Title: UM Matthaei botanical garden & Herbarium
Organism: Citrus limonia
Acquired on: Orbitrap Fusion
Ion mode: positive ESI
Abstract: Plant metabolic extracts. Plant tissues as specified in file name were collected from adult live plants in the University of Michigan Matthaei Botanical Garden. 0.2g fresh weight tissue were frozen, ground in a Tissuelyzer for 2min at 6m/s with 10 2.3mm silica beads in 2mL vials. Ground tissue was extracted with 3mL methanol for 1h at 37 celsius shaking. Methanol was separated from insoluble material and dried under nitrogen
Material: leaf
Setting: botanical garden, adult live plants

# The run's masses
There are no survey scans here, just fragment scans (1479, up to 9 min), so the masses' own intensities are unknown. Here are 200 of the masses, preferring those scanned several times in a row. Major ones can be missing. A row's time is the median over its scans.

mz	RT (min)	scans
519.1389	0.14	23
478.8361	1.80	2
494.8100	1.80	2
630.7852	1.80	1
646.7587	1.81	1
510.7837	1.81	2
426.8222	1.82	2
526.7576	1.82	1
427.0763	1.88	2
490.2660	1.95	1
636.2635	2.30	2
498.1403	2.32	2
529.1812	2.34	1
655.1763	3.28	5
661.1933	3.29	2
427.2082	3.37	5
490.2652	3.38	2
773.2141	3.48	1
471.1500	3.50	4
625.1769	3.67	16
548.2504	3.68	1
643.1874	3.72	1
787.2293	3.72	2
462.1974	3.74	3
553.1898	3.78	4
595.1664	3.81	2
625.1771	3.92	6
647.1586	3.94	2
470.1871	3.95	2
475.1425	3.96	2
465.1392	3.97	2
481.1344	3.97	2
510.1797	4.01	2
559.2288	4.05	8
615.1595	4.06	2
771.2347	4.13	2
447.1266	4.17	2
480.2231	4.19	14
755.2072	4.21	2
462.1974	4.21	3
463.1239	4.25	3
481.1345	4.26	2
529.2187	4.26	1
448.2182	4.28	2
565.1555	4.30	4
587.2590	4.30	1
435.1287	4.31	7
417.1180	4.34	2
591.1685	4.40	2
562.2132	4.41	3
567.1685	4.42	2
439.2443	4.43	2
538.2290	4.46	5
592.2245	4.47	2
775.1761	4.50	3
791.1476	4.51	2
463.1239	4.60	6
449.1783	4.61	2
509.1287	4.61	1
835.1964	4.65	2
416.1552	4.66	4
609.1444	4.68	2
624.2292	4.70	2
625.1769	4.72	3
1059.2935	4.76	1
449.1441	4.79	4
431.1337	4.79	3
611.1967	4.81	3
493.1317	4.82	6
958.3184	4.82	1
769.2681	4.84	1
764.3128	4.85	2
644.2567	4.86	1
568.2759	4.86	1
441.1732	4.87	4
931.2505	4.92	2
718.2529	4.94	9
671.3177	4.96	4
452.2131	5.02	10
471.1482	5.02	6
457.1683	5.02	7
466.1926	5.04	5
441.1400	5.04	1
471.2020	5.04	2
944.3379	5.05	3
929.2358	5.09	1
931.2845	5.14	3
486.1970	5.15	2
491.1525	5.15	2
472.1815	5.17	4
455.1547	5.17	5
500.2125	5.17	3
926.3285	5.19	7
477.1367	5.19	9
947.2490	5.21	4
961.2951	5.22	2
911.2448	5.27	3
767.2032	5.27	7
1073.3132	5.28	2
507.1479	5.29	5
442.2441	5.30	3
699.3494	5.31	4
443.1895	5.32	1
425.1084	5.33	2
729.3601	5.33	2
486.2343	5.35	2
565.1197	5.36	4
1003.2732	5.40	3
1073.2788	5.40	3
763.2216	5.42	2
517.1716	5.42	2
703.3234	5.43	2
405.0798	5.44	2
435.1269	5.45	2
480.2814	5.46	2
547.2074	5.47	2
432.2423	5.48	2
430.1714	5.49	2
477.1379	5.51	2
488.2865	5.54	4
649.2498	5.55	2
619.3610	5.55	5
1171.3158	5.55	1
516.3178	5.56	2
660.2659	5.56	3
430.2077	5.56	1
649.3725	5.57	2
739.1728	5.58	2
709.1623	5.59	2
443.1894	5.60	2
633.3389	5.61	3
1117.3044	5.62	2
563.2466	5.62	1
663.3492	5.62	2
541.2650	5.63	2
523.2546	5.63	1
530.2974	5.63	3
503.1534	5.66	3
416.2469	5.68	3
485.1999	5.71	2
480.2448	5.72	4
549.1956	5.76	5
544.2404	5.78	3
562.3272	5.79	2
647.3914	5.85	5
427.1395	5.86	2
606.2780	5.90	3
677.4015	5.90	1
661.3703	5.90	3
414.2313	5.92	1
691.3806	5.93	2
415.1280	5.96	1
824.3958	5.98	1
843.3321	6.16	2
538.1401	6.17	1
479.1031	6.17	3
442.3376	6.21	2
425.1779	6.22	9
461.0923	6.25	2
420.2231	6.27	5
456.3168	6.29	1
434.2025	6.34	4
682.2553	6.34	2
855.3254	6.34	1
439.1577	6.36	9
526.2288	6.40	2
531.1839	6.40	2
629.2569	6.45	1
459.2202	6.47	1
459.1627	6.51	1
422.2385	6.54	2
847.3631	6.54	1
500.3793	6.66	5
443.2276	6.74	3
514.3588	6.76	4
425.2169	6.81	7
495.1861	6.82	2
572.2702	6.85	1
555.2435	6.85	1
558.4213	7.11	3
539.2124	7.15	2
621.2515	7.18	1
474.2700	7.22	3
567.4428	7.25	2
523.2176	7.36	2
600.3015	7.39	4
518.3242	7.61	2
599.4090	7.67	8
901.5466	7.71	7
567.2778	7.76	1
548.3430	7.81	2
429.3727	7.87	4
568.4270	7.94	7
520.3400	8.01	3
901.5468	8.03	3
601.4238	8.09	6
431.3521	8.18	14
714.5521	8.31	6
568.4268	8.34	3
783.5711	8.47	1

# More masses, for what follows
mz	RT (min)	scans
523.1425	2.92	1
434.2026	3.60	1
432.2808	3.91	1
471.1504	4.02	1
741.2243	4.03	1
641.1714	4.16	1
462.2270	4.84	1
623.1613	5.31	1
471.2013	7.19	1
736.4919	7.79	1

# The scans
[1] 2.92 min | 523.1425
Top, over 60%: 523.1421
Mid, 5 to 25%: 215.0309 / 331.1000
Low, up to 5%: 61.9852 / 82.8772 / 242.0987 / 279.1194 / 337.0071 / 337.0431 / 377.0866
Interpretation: Tentatively COc1cc2ccc(=O)oc2cc1OC1OC(COC2OC(C)C(O)C(O)C2O)C(O)C(O)C1O or a related isomer (C22H28O13, [M+Na]+). (p = 0.69). Class: Coumarins and derivatives.
Annotated peaks: 523.1421: C22H28NaO13+ precursor; 377.0866: C18H17O9+; 331.1000: C12H20NaO9+; 215.0309: C10H8NaO4+
Ranked candidates for C22H28O13 [M+Na]+: COc1cc2ccc(=O)oc2cc1OC1OC(COC2OC(C)C(O)C(O)C2O)C(O)C(O)C1O 12%; Cc1cc(=O)c2c(O)cc(OC3OC(C)C(OC4OC(CO)C(O)C(O)C4O)C(O)C3O)cc2o1 11%; 5-Hydroxy-2-methylchromone-7-O-rutinoside, Cc1cc(=O)c2c(O)cc(OC3OC(COC4OC(C)C(O)C(O)C4O)C(O)C(O)C3O)cc2o1 6%; other 71%

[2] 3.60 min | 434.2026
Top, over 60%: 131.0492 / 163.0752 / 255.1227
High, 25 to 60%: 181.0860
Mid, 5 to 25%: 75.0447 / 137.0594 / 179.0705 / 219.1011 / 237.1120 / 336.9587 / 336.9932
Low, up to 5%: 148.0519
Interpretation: Tentatively COc1cc(C=CCO)ccc1OC(CO)COC1OC(CO)C(O)C(O)C1O or a related isomer (C19H28O10, [M+NH4]+). (p = 0.52).
Annotated peaks: 255.1227: C13H19O5+; 237.1120: C13H17O4+; 219.1011: C13H15O3+; 181.0860: C10H13O3+; 179.0705: C10H11O3+; 163.0752: C10H11O2+; 137.0594: C8H9O2+; 131.0492: C9H7O+; 75.0447: C3H7O2+
Ranked candidates for C19H28O10 [M+NH4]+: COc1cc(C=CCO)ccc1OC(CO)COC1OC(CO)C(O)C(O)C1O 28%; COc1cc(C=CCOC(CO)COC2OC(CO)C(O)C(O)C2O)ccc1O 13%; other 59%

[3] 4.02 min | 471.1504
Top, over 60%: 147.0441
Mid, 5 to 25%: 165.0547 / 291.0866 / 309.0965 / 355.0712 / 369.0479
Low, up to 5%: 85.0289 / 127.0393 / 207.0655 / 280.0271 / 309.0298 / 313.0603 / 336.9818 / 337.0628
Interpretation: Likely O=C(C=Cc1ccc(O)cc1)OCC1OC(O)C(OC2OC(CO)C(O)C(O)C2O)C(O)C1O or a close isomer (C21H28O13, [M+H-H2O]+). (p = 0.82). Class: Cinnamic acids and derivatives.
Annotated peaks: 309.0965: C15H17O7+; 291.0866: C15H15O6+; 165.0547: C9H9O3+; 147.0441: C9H7O2+

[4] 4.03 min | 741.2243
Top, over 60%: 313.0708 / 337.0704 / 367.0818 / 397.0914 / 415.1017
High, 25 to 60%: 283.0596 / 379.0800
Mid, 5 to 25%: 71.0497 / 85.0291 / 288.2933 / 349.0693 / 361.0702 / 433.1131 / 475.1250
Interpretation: Tentatively 7-O-[alpha-rhamnosyl-(1->2)-glucosyl]isovitexin, CC1OC(OC2C(Oc3cc4oc(-c5ccc(O)cc5)cc(=O)c4c(O)c3C3OC(CO)C(O)C(O)C3O)OC(CO)C(O)C2O)C(O)C(O)C1O or a related isomer (C33H40O19, [M+H]+). (p = 0.52). Class: Flavonoids.
Annotated peaks: 475.1250: C23H23O11+; 433.1131: C21H21O10+; 415.1017: C21H19O9+; 397.0914: C21H17O8+; 367.0818: C20H15O7+; 361.0702: C21H13O6+; 337.0704: C19H13O6+; 313.0708: C17H13O6+; 283.0596: C16H11O5+; 85.0291: C4H5O2+; 71.0497: C4H7O+
Ranked candidates for C33H40O19 [M+H]+: 7-O-[alpha-rhamnosyl-(1->2)-glucosyl]isovitexin, CC1OC(OC2C(Oc3cc4oc(-c5ccc(O)cc5)cc(=O)c4c(O)c3C3OC(CO)C(O)C(O)C3O)OC(CO)C(O)C2O)C(O)C(O)C1O 21%; CC1OC(OCC2OC(Oc3cc4oc(-c5ccc(O)cc5)cc(=O)c4c(O)c3C3OC(CO)C(O)C(O)C3O)C(O)C(O)C2O)C(O)C(O)C1O 4%; other 75%

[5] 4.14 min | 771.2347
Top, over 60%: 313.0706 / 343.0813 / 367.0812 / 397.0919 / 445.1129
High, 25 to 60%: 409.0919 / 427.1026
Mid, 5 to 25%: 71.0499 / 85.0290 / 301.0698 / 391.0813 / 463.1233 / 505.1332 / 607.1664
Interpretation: Tentatively 7-O-[alpha-rhamnosyl-(1->2)-glucosyl]isoscoparin, COc1cc(-c2cc(=O)c3c(O)c(C4OC(CO)C(O)C(O)C4O)c(OC4OC(CO)C(O)C(O)C4OC4OC(C)C(O)C(O)C4O)cc3o2)ccc1O or a related isomer (C34H42O20, [M+H]+). (p = 0.52).
Annotated peaks: 607.1664: C28H31O15+; 505.1332: C24H25O12+; 463.1233: C22H23O11+; 445.1129: C22H21O10+; 427.1026: C22H19O9+; 409.0919: C22H17O8+; 397.0919: C21H17O8+; 391.0813: C22H15O7+; 367.0812: C20H15O7+; 343.0813: C18H15O7+; 313.0706: C17H13O6+; 85.0290: C4H5O2+; 71.0499: C4H7O+

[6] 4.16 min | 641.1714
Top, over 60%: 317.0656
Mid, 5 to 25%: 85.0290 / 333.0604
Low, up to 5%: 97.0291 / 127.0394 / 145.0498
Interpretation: Level 2: RH-Mpap | C28H32O17 | [M+H]+ | COc1cc(O)c2c(=O)c(OC3OC(CO)C(O)C(O)C3OC3OC(CO)C(O)C(O)C3O)c(-c3ccc(O)c(O)c3)oc2c1 No standard was run, so an isomer is possible.
Annotated peaks: 317.0656: C16H13O7+; 127.0394: C6H7O3+; 97.0291: C5H5O2+; 85.0290: C4H5O2+

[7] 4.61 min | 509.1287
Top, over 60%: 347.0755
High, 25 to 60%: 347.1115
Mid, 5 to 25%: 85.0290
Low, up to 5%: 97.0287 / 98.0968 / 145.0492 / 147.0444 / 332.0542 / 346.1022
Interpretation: Tentatively Spinacetin 3-glucoside, COc1cc(-c2oc3cc(O)c(OC)c(O)c3c(=O)c2OC2OC(CO)C(O)C(O)C2O)ccc1O or a related isomer (C23H24O13, [M+H]+). (p = 0.50). Class: Flavonoids.
Annotated peaks: 347.0755: C17H15O8+; 85.0290: C4H5O2+

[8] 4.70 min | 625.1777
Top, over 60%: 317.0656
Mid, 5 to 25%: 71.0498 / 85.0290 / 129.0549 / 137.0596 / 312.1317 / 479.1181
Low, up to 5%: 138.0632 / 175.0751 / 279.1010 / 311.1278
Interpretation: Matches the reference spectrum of isorhamnetin-3-O-rutinoside. Formula C28H32O16, ion [M+H]+, structure COc1cc(-c2oc3cc(O)cc(O)c3c(=O)c2OC2OC(COC3OC(C)C(O)C(O)C3O)C(O)C(O)C2O)ccc1O. The isomer Isorhamnetin 3-O-neohesperidoside (COc1cc(-c2oc3cc(O)cc(O)c3c(=O)c2OC2OC(CO)C(O)C(O)C2OC2OC(C)C(O)C(O)C2O)ccc1O) fits about as well.
Annotated peaks: 479.1181: C22H23O12+; 317.0656: C16H13O7+; 129.0549: C6H9O3+; 85.0290: C4H5O2+; 71.0498: C4H7O+

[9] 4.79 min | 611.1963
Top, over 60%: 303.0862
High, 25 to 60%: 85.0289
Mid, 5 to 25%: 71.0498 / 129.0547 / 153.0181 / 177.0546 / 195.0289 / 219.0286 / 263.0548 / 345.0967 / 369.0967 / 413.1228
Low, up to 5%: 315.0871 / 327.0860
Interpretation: Neohesperidin, COc1ccc(C2CC(=O)c3c(O)cc(OC4OC(CO)C(O)C(O)C4OC4OC(C)C(O)C(O)C4O)cc3O2)cc1O or a close isomer (C28H34O15, [M+H]+). (p = 1.00).
Annotated peaks: 413.1228: C22H21O8+; 369.0967: C20H17O7+; 345.0967: C18H17O7+; 315.0871: C17H15O6+; 303.0862: C16H15O6+; 263.0548: C13H11O6+; 219.0286: C11H7O5+; 195.0289: C9H7O5+; 177.0546: C10H9O3+; 153.0181: C7H5O4+; 129.0547: C6H9O3+; 85.0289: C4H5O2+; 71.0498: C4H7O+

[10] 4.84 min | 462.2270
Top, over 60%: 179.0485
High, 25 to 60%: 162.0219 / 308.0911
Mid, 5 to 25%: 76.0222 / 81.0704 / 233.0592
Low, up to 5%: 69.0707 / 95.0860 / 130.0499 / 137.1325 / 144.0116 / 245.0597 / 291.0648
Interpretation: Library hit: CCCCCCCCCC(=O)NC(CCC(=O)NC(CS)C(=O)NCC(=O)O)C(=O)O; C20H35N3O7S; [M+H]+.
Annotated peaks: 308.0911: C10H18N3O6S+ from *NC(CCC(=O)NC(CS)C(=O)NCC(=O)O)C(=O)O; 291.0648: C10H15N2O6S+ from *C(CCC(=O)NC(CS)C(=O)NCC(=O)O)C(=O)O; 162.0219: C5H8NO3S+ from *C(CS)C(=O)NCC(=O)O; 144.0116: C5H6NO2S+; 137.1325: C10H17+; 130.0499: C5H8NO3+; 95.0860: C7H11+; 81.0704: C6H9+; 76.0222: C2H6NS+

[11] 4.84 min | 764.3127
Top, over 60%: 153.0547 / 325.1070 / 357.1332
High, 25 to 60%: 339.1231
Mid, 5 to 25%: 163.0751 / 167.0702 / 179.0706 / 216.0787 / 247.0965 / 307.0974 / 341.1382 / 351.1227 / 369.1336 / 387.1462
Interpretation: Tentatively COc1cc(C(O)C(CO)Oc2c(OC)cc(C3Oc4c(OC)cc(C=CCO)cc4C3COC3OC(CO)C(O)C(O)C3O)cc2OC)ccc1O or a related isomer (C37H46O16, [M+NH4]+). (p = 0.50). Class: 2-arylbenzofuran flavonoids.
Annotated peaks: 369.1336: C21H21O6+; 357.1332: C20H21O6+; 351.1227: C21H19O5+; 341.1382: C20H21O5+; 339.1231: C20H19O5+; 325.1070: C19H17O5+; 307.0974: C19H15O4+; 247.0965: C14H15O4+; 179.0706: C10H11O3+; 167.0702: C9H11O3+; 163.0751: C10H11O2+; 153.0547: C8H9O3+
Ranked candidates for C37H46O16 [M+NH4]+: COc1cc(C(O)C(CO)Oc2c(OC)cc(C3Oc4c(OC)cc(C=CCO)cc4C3COC3OC(CO)C(O)C(O)C3O)cc2OC)ccc1O 13%; COc1cc(C(O)C(CO)Oc2c(OC)cc(C3Oc4c(OC)cc(C=CCO)cc4C3CO)cc2OC)ccc1OC1OC(CO)C(O)C(O)C1O (in silico) 3%; other 84%

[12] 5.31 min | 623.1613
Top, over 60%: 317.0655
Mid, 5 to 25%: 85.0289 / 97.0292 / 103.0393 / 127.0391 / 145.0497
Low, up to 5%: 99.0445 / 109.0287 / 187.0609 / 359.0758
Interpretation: Tentatively COc1cc(-c2oc3cc(O)cc(O)c3c(=O)c2OC2OC(COC(=O)CC(C)(O)CC(=O)O)C(O)C(O)C2O)ccc1O or a related isomer (C28H30O16, [M+H]+). (p = 0.53).
Annotated peaks: 317.0655: C16H13O7+; 145.0497: C6H9O4+; 127.0391: C6H7O3+; 103.0393: C4H7O3+; 97.0292: C5H5O2+; 85.0289: C4H5O2+
Ranked candidates for C28H30O16 [M+H]+: COc1cc(-c2oc3cc(O)cc(O)c3c(=O)c2OC2OC(COC(=O)CC(C)(O)CC(=O)O)C(O)C(O)C2O)ccc1O 19%; other 81%

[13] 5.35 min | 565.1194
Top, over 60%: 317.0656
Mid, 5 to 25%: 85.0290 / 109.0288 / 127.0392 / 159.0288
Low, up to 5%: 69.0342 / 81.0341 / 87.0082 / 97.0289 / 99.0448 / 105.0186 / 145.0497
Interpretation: Isorhamnetin 3-(6''-malonylglucoside), COc1cc(-c2oc3cc(O)cc(O)c3c(=O)c2OC2OC(COC(=O)CC(=O)O)C(O)C(O)C2O)ccc1O or a close isomer (C25H24O15, [M+H]+). (p = 0.92).
Annotated peaks: 317.0656: C16H13O7+; 159.0288: C6H7O5+; 145.0497: C6H9O4+; 127.0392: C6H7O3+; 109.0288: C6H5O2+; 105.0186: C3H5O4+; 85.0290: C4H5O2+
Ranked candidates for C25H24O15 [M+H]+: Isorhamnetin 3-(6''-malonylglucoside), COc1cc(-c2oc3cc(O)cc(O)c3c(=O)c2OC2OC(COC(=O)CC(=O)O)C(O)C(O)C2O)ccc1O 49%; other 51%

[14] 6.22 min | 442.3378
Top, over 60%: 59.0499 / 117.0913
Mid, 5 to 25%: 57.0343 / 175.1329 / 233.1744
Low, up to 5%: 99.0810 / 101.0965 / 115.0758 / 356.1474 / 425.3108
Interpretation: [M+NH4]+ of C21H44O8, probably PPG (7), CC(O)COC(C)COC(C)COC(C)COC(C)COC(C)COC(C)CO. (p = 0.86). Class: Organooxygen compounds.
Annotated peaks: 425.3108: C21H45O8+ (loss of NH3); 233.1744: C12H25O4+; 175.1329: C9H19O3+; 117.0913: C6H13O2+; 115.0758: C6H11O2+; 59.0499: C3H7O+; 57.0343: C3H5O+
Ranked candidates for C21H44O8 [M+NH4]+: PPG (7), CC(O)COC(C)COC(C)COC(C)COC(C)COC(C)COC(C)CO 86%; CC(O)COCC(C)OCC(C)OCC(C)OCC(C)OCC(C)OCC(C)O 3%; other 11%

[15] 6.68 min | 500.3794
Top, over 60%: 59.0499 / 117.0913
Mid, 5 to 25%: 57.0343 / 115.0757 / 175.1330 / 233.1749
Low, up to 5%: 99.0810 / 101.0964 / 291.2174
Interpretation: [M+NH4]+ of C24H50O9, probably PPG (8), CC(O)COC(C)COC(C)COC(C)COC(C)COC(C)COC(C)COC(C)CO. (p = 0.72). Class: Organooxygen compounds.
Annotated peaks: 233.1749: C12H25O4+; 175.1330: C9H19O3+; 117.0913: C6H13O2+; 115.0757: C6H11O2+; 59.0499: C3H7O+; 57.0343: C3H5O+
Ranked candidates for C24H50O9 [M+NH4]+: PPG (8), CC(O)COC(C)COC(C)COC(C)COC(C)COC(C)COC(C)COC(C)CO 72%; CC(O)COC(C)COC(C)COC(C)COCC(C)OCC(C)OCC(C)OCC(C)O 6%; other 22%

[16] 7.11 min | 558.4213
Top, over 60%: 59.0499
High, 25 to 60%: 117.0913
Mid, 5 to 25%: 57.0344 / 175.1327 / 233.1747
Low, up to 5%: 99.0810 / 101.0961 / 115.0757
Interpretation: C27H56O10, seen as [M+NH4]+; assigned to PPG (9), CC(O)COC(C)COC(C)COC(C)COC(C)COC(C)COC(C)COC(C)COC(C)CO. (p = 0.97). Class: Organooxygen compounds.
Annotated peaks: 233.1747: C12H25O4+; 175.1327: C9H19O3+; 117.0913: C6H13O2+; 115.0757: C6H11O2+; 59.0499: C3H7O+; 57.0344: C3H5O+
Ranked candidates for C27H56O10 [M+NH4]+: PPG (9), CC(O)COC(C)COC(C)COC(C)COC(C)COC(C)COC(C)COC(C)COC(C)CO 97%; other 3%

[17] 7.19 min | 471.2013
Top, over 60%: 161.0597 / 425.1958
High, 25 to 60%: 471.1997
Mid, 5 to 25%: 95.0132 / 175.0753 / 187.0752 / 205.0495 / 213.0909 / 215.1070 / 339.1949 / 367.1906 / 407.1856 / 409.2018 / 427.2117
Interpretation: [M+H]+ of Limonin (C26H30O8); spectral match. o1ccc(C2OC(=O)C3OC34C2(C)CCC2C35COC(=O)CC3OC(C)(C)C5CC(=O)C24C)c1.
Annotated peaks: 471.1997: C26H31O8+ precursor; 427.2117: C25H31O6+ (loss of CO2); 425.1958: C25H29O6+ (loss of CH2O2); 409.2018: C25H29O5+ (loss of CH2O3); 407.1856: C25H27O5+ (loss of CH2O2 + H2O); 367.1906: C23H27O4+; 339.1949: C22H27O3+; 215.1070: C14H15O2+; 213.0909: C14H13O2+; 205.0495: C11H9O4+; 187.0752: C12H11O2+; 175.0753: C11H11O2+; 161.0597: C10H9O2+; 95.0132: C5H3O2+

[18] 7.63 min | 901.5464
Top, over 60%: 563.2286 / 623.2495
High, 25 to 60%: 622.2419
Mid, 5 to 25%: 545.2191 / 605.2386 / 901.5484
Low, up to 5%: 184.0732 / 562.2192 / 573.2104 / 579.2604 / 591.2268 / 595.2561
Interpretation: Tentatively C=CC1=C(C)C2=NC1=CC1=NC(=C(CC)C1=CO)C=c1[nH]c3c(c1C)C(=O)C(O)(C(=O)OC)C=3C1=NC(=C2)C(C)C1CCC(=O)OCC=C(C)CCCC(C)CCCC(C)CCCC(C)C or a related isomer (C55H72N4O7, [M+H]+). (p = 0.51).
Annotated peaks: 901.5484: C55H73N4O7+ precursor; 623.2495: C35H35N4O7+; 622.2419: C35H34N4O7+•; 605.2386: C35H33N4O6+; 563.2286: C33H31N4O5+; 545.2191: C33H29N4O4+

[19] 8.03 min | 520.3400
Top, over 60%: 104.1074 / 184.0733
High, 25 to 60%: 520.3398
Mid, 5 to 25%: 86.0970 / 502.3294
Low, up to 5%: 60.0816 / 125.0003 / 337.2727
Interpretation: Fragments are those of a lysophosphatidylcholine. Mass fits LPC 18:2, C26H50NO7P, as [M+H]+.
Annotated peaks: 520.3398: C26H51NO7P+ precursor; 502.3294: C26H49NO6P+ (loss of H2O); 184.0733: C5H15NO4P+; 104.1074: C5H14NO+; 86.0970: C5H12N+

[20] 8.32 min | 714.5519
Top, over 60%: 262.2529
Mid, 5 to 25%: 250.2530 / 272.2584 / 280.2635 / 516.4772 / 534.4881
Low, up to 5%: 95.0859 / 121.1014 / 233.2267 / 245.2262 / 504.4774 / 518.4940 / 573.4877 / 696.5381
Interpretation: A weak lead: HexCer 34:2;O3, C40H75NO9, [M+H]+. (p = 0.63).
Annotated peaks: 573.4877: C37H65O4+; 534.4881: C34H64NO3+; 516.4772: C34H62NO2+; 280.2635: C18H34NO+; 272.2584: C16H34NO2+; 262.2529: C18H32N+; 250.2530: C17H32N+; 245.2262: C18H29+; 233.2267: C17H29+

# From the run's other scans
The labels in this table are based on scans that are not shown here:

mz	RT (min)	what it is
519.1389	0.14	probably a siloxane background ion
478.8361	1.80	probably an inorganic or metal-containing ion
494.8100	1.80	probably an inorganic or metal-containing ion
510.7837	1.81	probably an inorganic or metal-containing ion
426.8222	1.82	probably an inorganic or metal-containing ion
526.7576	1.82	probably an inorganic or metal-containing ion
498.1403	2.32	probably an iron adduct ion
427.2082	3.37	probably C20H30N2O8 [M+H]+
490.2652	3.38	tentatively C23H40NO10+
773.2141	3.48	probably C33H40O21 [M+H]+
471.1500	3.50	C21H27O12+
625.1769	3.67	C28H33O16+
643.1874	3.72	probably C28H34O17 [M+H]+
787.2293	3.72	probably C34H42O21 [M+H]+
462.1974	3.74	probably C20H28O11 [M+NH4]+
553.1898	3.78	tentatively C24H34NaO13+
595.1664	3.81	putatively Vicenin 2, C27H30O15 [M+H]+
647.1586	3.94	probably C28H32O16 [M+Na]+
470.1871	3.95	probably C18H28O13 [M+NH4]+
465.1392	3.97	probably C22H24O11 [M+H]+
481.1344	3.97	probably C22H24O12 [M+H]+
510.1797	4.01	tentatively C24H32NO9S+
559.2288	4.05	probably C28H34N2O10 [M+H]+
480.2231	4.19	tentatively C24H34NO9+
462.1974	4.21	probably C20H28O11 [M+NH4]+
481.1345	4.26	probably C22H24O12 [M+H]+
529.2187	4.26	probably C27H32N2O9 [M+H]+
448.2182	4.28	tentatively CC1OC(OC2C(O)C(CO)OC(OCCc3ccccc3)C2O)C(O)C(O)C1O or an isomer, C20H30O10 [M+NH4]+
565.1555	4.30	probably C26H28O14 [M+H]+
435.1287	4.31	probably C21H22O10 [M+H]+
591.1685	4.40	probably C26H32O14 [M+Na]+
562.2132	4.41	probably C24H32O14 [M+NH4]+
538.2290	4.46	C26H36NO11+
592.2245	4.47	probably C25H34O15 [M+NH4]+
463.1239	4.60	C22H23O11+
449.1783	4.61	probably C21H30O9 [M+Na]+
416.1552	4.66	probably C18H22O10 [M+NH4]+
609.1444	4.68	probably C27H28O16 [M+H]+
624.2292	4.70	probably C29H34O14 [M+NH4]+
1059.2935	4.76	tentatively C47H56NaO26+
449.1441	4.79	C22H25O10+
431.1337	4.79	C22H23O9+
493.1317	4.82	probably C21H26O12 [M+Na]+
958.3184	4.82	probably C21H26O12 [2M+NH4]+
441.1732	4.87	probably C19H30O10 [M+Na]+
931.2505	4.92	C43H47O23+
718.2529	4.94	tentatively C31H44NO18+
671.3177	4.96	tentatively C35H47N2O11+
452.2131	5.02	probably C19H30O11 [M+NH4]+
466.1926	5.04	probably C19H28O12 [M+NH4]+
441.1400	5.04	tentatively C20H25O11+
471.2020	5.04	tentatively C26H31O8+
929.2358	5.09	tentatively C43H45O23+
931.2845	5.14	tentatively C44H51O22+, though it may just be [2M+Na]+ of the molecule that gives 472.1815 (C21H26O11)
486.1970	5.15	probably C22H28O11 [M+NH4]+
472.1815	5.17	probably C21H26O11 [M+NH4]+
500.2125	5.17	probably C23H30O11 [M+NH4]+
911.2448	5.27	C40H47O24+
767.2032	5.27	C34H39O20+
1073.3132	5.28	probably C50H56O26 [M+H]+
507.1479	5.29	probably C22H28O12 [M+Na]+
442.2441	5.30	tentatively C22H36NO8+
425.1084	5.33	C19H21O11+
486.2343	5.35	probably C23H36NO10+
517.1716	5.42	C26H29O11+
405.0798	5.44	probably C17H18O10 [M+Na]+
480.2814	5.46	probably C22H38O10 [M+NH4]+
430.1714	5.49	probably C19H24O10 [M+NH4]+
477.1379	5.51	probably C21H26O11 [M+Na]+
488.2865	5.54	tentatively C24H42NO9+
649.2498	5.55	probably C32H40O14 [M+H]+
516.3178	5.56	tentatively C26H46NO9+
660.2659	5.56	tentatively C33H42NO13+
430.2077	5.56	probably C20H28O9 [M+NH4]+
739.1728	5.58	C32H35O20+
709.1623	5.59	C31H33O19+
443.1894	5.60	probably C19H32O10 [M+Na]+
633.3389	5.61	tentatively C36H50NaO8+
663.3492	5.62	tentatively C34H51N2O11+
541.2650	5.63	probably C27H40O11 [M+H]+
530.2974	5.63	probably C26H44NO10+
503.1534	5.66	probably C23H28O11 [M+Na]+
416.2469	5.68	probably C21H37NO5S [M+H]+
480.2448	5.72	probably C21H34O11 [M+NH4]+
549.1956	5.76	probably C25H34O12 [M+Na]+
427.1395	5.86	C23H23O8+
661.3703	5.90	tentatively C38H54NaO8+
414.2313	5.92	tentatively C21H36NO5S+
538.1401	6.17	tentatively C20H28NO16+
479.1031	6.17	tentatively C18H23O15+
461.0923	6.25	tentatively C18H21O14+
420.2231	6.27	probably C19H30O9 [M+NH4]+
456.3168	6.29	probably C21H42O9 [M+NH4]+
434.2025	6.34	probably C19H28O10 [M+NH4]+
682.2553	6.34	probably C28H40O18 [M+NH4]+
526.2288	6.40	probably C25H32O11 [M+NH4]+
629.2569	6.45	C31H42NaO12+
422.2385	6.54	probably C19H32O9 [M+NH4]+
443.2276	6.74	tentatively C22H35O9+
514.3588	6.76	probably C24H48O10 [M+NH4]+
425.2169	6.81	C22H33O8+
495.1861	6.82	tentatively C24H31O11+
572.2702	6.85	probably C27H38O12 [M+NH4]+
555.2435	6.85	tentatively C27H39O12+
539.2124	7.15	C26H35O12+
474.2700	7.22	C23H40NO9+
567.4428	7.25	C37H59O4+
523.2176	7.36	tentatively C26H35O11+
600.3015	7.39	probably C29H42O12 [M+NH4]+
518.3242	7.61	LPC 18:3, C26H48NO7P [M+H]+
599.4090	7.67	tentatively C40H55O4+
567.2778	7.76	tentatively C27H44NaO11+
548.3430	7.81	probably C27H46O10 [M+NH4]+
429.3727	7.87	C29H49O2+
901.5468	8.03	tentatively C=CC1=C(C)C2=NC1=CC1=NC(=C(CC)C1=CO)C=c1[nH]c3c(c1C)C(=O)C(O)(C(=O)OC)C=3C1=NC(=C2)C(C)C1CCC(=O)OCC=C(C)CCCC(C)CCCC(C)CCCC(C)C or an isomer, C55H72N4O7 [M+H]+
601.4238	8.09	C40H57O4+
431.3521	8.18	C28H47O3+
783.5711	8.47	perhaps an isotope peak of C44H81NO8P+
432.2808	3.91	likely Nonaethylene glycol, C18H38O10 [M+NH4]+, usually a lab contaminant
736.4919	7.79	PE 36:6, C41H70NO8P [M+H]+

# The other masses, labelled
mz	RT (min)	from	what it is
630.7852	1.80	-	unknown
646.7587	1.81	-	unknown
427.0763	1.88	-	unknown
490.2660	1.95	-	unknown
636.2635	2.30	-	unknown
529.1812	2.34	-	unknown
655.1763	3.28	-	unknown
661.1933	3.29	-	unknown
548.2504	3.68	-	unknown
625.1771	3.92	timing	probably [M+H]+ of the molecule that gives 647.1586 (C28H32O16)
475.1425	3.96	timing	probably [M+Na]+ of the molecule that gives 470.1871 (C18H28O13)
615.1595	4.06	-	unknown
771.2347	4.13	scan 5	tentatively 7-O-[alpha-rhamnosyl-(1->2)-glucosyl]isoscoparin or an isomer, C34H42O20 [M+H]+
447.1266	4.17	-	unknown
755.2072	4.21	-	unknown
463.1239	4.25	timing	probably [M+H-H2O]+ of the molecule that gives 481.1345 (C22H24O12)
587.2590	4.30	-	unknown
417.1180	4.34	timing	probably [M+H-H2O]+ of the molecule that gives 435.1287 (C21H22O10)
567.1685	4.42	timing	probably [M+Na]+ of the molecule that gives 562.2132 (C24H32O14)
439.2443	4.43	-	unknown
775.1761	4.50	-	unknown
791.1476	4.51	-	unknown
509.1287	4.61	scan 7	tentatively Spinacetin 3-glucoside or an isomer, C23H24O13 [M+H]+
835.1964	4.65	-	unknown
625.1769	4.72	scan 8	putatively isorhamnetin-3-O-rutinoside or an isomer, C28H32O16 [M+H]+
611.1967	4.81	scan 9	Neohesperidin or an isomer, C28H34O15 [M+H]+
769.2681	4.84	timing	probably [M+Na]+ of the molecule that gives 764.3128 (C37H46O16)
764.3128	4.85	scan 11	tentatively COc1cc(C(O)C(CO)Oc2c(OC)cc(C3Oc4c(OC)cc(C=CCO)cc4C3COC3OC(CO)C(O)C(O)C3O)cc2OC)ccc1O or an isomer, C37H46O16 [M+NH4]+
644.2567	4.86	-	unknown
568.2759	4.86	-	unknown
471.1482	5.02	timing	probably [M+Na]+ of the molecule that gives 466.1926 (C19H28O12)
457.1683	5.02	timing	probably [M+Na]+ of the molecule that gives 452.2131 (C19H30O11)
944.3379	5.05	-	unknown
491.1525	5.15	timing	probably [M+Na]+ of the molecule that gives 486.1970 (C22H28O11)
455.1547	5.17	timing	probably [M+H]+ of the molecule that gives 472.1815 (C21H26O11)
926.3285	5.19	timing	probably [2M+NH4]+ of the molecule that gives 472.1815 (C21H26O11)
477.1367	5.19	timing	probably [M+Na]+ of the molecule that gives 472.1815 (C21H26O11)
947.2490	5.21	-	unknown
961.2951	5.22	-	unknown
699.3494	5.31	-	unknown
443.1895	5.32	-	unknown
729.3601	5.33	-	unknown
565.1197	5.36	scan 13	Isorhamnetin 3-(6''-malonylglucoside) or an isomer, C25H24O15 [M+H]+
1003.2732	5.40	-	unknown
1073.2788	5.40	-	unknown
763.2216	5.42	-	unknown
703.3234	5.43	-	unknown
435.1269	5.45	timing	probably [M+Na]+ of the molecule that gives 430.1714 (C19H24O10)
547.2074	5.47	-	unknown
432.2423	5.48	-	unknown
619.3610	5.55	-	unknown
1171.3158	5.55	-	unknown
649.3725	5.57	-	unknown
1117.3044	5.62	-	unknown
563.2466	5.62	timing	probably [M+Na]+ of the molecule that gives 541.2650 (C27H40O11)
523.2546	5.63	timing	probably [M+H-H2O]+ of the molecule that gives 541.2650 (C27H40O11)
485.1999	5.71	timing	probably [M+Na]+ of the molecule that gives 480.2448 (C21H34O11)
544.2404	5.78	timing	probably [M+NH4]+ of the molecule that gives 549.1956 (C25H34O12)
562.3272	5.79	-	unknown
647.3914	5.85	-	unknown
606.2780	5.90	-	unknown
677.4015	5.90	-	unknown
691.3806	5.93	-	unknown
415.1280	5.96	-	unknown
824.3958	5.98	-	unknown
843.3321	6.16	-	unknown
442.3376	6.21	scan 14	likely PPG (7), C21H44O8 [M+NH4]+, usually a lab contaminant
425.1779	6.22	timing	probably [M+Na]+ of the molecule that gives 420.2231 (C19H30O9)
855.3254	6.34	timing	probably [2M+Na]+ of the molecule that gives 434.2025 (C19H28O10)
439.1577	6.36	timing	probably [M+Na]+ of the molecule that gives 434.2025 (C19H28O10)
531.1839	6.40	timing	probably [M+Na]+ of the molecule that gives 526.2288 (C25H32O11)
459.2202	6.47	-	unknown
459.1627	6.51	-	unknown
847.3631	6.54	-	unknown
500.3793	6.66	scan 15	likely PPG (8), C24H50O9 [M+NH4]+, usually a lab contaminant
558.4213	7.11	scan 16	PPG (9), C27H56O10 [M+NH4]+, usually a lab contaminant
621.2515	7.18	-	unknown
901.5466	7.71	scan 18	tentatively C=CC1=C(C)C2=NC1=CC1=NC(=C(CC)C1=CO)C=c1[nH]c3c(c1C)C(=O)C(O)(C(=O)OC)C=3C1=NC(=C2)C(C)C1CCC(=O)OCC=C(C)CCCC(C)CCCC(C)CCCC(C)C or an isomer, C55H72N4O7 [M+H]+
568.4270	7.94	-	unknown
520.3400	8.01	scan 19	LPC 18:2, C26H50NO7P [M+H]+
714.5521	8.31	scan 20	tentatively HexCer 34:2;O3, C40H75NO9 [M+H]+
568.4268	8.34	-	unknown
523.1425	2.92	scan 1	tentatively COc1cc2ccc(=O)oc2cc1OC1OC(COC2OC(C)C(O)C(O)C2O)C(O)C(O)C1O or an isomer, C22H28O13 [M+Na]+
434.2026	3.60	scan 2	tentatively COc1cc(C=CCO)ccc1OC(CO)COC1OC(CO)C(O)C(O)C1O or an isomer, C19H28O10 [M+NH4]+
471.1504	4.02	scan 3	likely O=C(C=Cc1ccc(O)cc1)OCC1OC(O)C(OC2OC(CO)C(O)C(O)C2O)C(O)C1O or an isomer, C21H28O13 [M+H-H2O]+
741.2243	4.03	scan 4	tentatively 7-O-[alpha-rhamnosyl-(1->2)-glucosyl]isovitexin or an isomer, C33H40O19 [M+H]+
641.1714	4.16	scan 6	putatively RH-Mpap or an isomer, C28H32O17 [M+H]+
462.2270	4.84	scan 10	putatively CCCCCCCCCC(=O)NC(CCC(=O)NC(CS)C(=O)NCC(=O)O)C(=O)O, C20H35N3O7S [M+H]+
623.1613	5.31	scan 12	tentatively COc1cc(-c2oc3cc(O)cc(O)c3c(=O)c2OC2OC(COC(=O)CC(C)(O)CC(=O)O)C(O)C(O)C2O)ccc1O or an isomer, C28H30O16 [M+H]+
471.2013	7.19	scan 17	putatively Limonin, C26H30O8 [M+H]+

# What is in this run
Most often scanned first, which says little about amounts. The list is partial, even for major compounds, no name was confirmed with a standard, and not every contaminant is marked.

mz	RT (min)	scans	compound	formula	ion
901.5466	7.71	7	tentatively C=CC1=C(C)C2=NC1=CC1=NC(=C(CC)C1=CO)C=c1[nH]c3c(c1C)C(=O)C(O)(C(=O)OC)C=3C1=NC(=C2)C(C)C1CCC(=O)OCC=C(C)CCCC(C)CCCC(C)CCCC(C)C or an isomer	C55H72N4O7	[M+H]+
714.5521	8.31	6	tentatively HexCer 34:2;O3	C40H75NO9	[M+H]+
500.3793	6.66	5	likely PPG (8), usually a lab contaminant	C24H50O9	[M+NH4]+
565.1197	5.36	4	Isorhamnetin 3-(6''-malonylglucoside) or an isomer	C25H24O15	[M+H]+
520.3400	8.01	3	LPC 18:2	C26H50NO7P	[M+H]+
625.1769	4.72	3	putatively isorhamnetin-3-O-rutinoside or an isomer	C28H32O16	[M+H]+
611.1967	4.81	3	Neohesperidin or an isomer	C28H34O15	[M+H]+
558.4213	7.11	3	PPG (9), usually a lab contaminant	C27H56O10	[M+NH4]+
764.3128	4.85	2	tentatively COc1cc(C(O)C(CO)Oc2c(OC)cc(C3Oc4c(OC)cc(C=CCO)cc4C3COC3OC(CO)C(O)C(O)C3O)cc2OC)ccc1O or an isomer	C37H46O16	[M+NH4]+
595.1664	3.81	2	putatively Vicenin 2	C27H30O15	[M+H]+
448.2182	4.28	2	tentatively CC1OC(OC2C(O)C(CO)OC(OCCc3ccccc3)C2O)C(O)C(O)C1O or an isomer	C20H30O10	[M+NH4]+
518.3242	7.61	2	LPC 18:3	C26H48NO7P	[M+H]+
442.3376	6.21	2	likely PPG (7), usually a lab contaminant	C21H44O8	[M+NH4]+
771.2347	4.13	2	tentatively 7-O-[alpha-rhamnosyl-(1->2)-glucosyl]isoscoparin or an isomer	C34H42O20	[M+H]+
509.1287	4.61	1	tentatively Spinacetin 3-glucoside or an isomer	C23H24O13	[M+H]+
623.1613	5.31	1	tentatively COc1cc(-c2oc3cc(O)cc(O)c3c(=O)c2OC2OC(COC(=O)CC(C)(O)CC(=O)O)C(O)C(O)C2O)ccc1O or an isomer	C28H30O16	[M+H]+
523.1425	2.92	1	tentatively COc1cc2ccc(=O)oc2cc1OC1OC(COC2OC(C)C(O)C(O)C2O)C(O)C(O)C1O or an isomer	C22H28O13	[M+Na]+
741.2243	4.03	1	tentatively 7-O-[alpha-rhamnosyl-(1->2)-glucosyl]isovitexin or an isomer	C33H40O19	[M+H]+
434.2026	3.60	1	tentatively COc1cc(C=CCO)ccc1OC(CO)COC1OC(CO)C(O)C(O)C1O or an isomer	C19H28O10	[M+NH4]+
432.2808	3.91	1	likely Nonaethylene glycol, usually a lab contaminant	C18H38O10	[M+NH4]+
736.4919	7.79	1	PE 36:6	C41H70NO8P	[M+H]+
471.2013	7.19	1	putatively Limonin	C26H30O8	[M+H]+
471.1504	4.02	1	likely O=C(C=Cc1ccc(O)cc1)OCC1OC(O)C(OC2OC(CO)C(O)C(O)C2O)C(O)C1O or an isomer	C21H28O13	[M+H-H2O]+
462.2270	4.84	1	putatively CCCCCCCCCC(=O)NC(CCC(=O)NC(CS)C(=O)NCC(=O)O)C(=O)O	C20H35N3O7S	[M+H]+
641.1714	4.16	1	putatively RH-Mpap or an isomer	C28H32O17	[M+H]+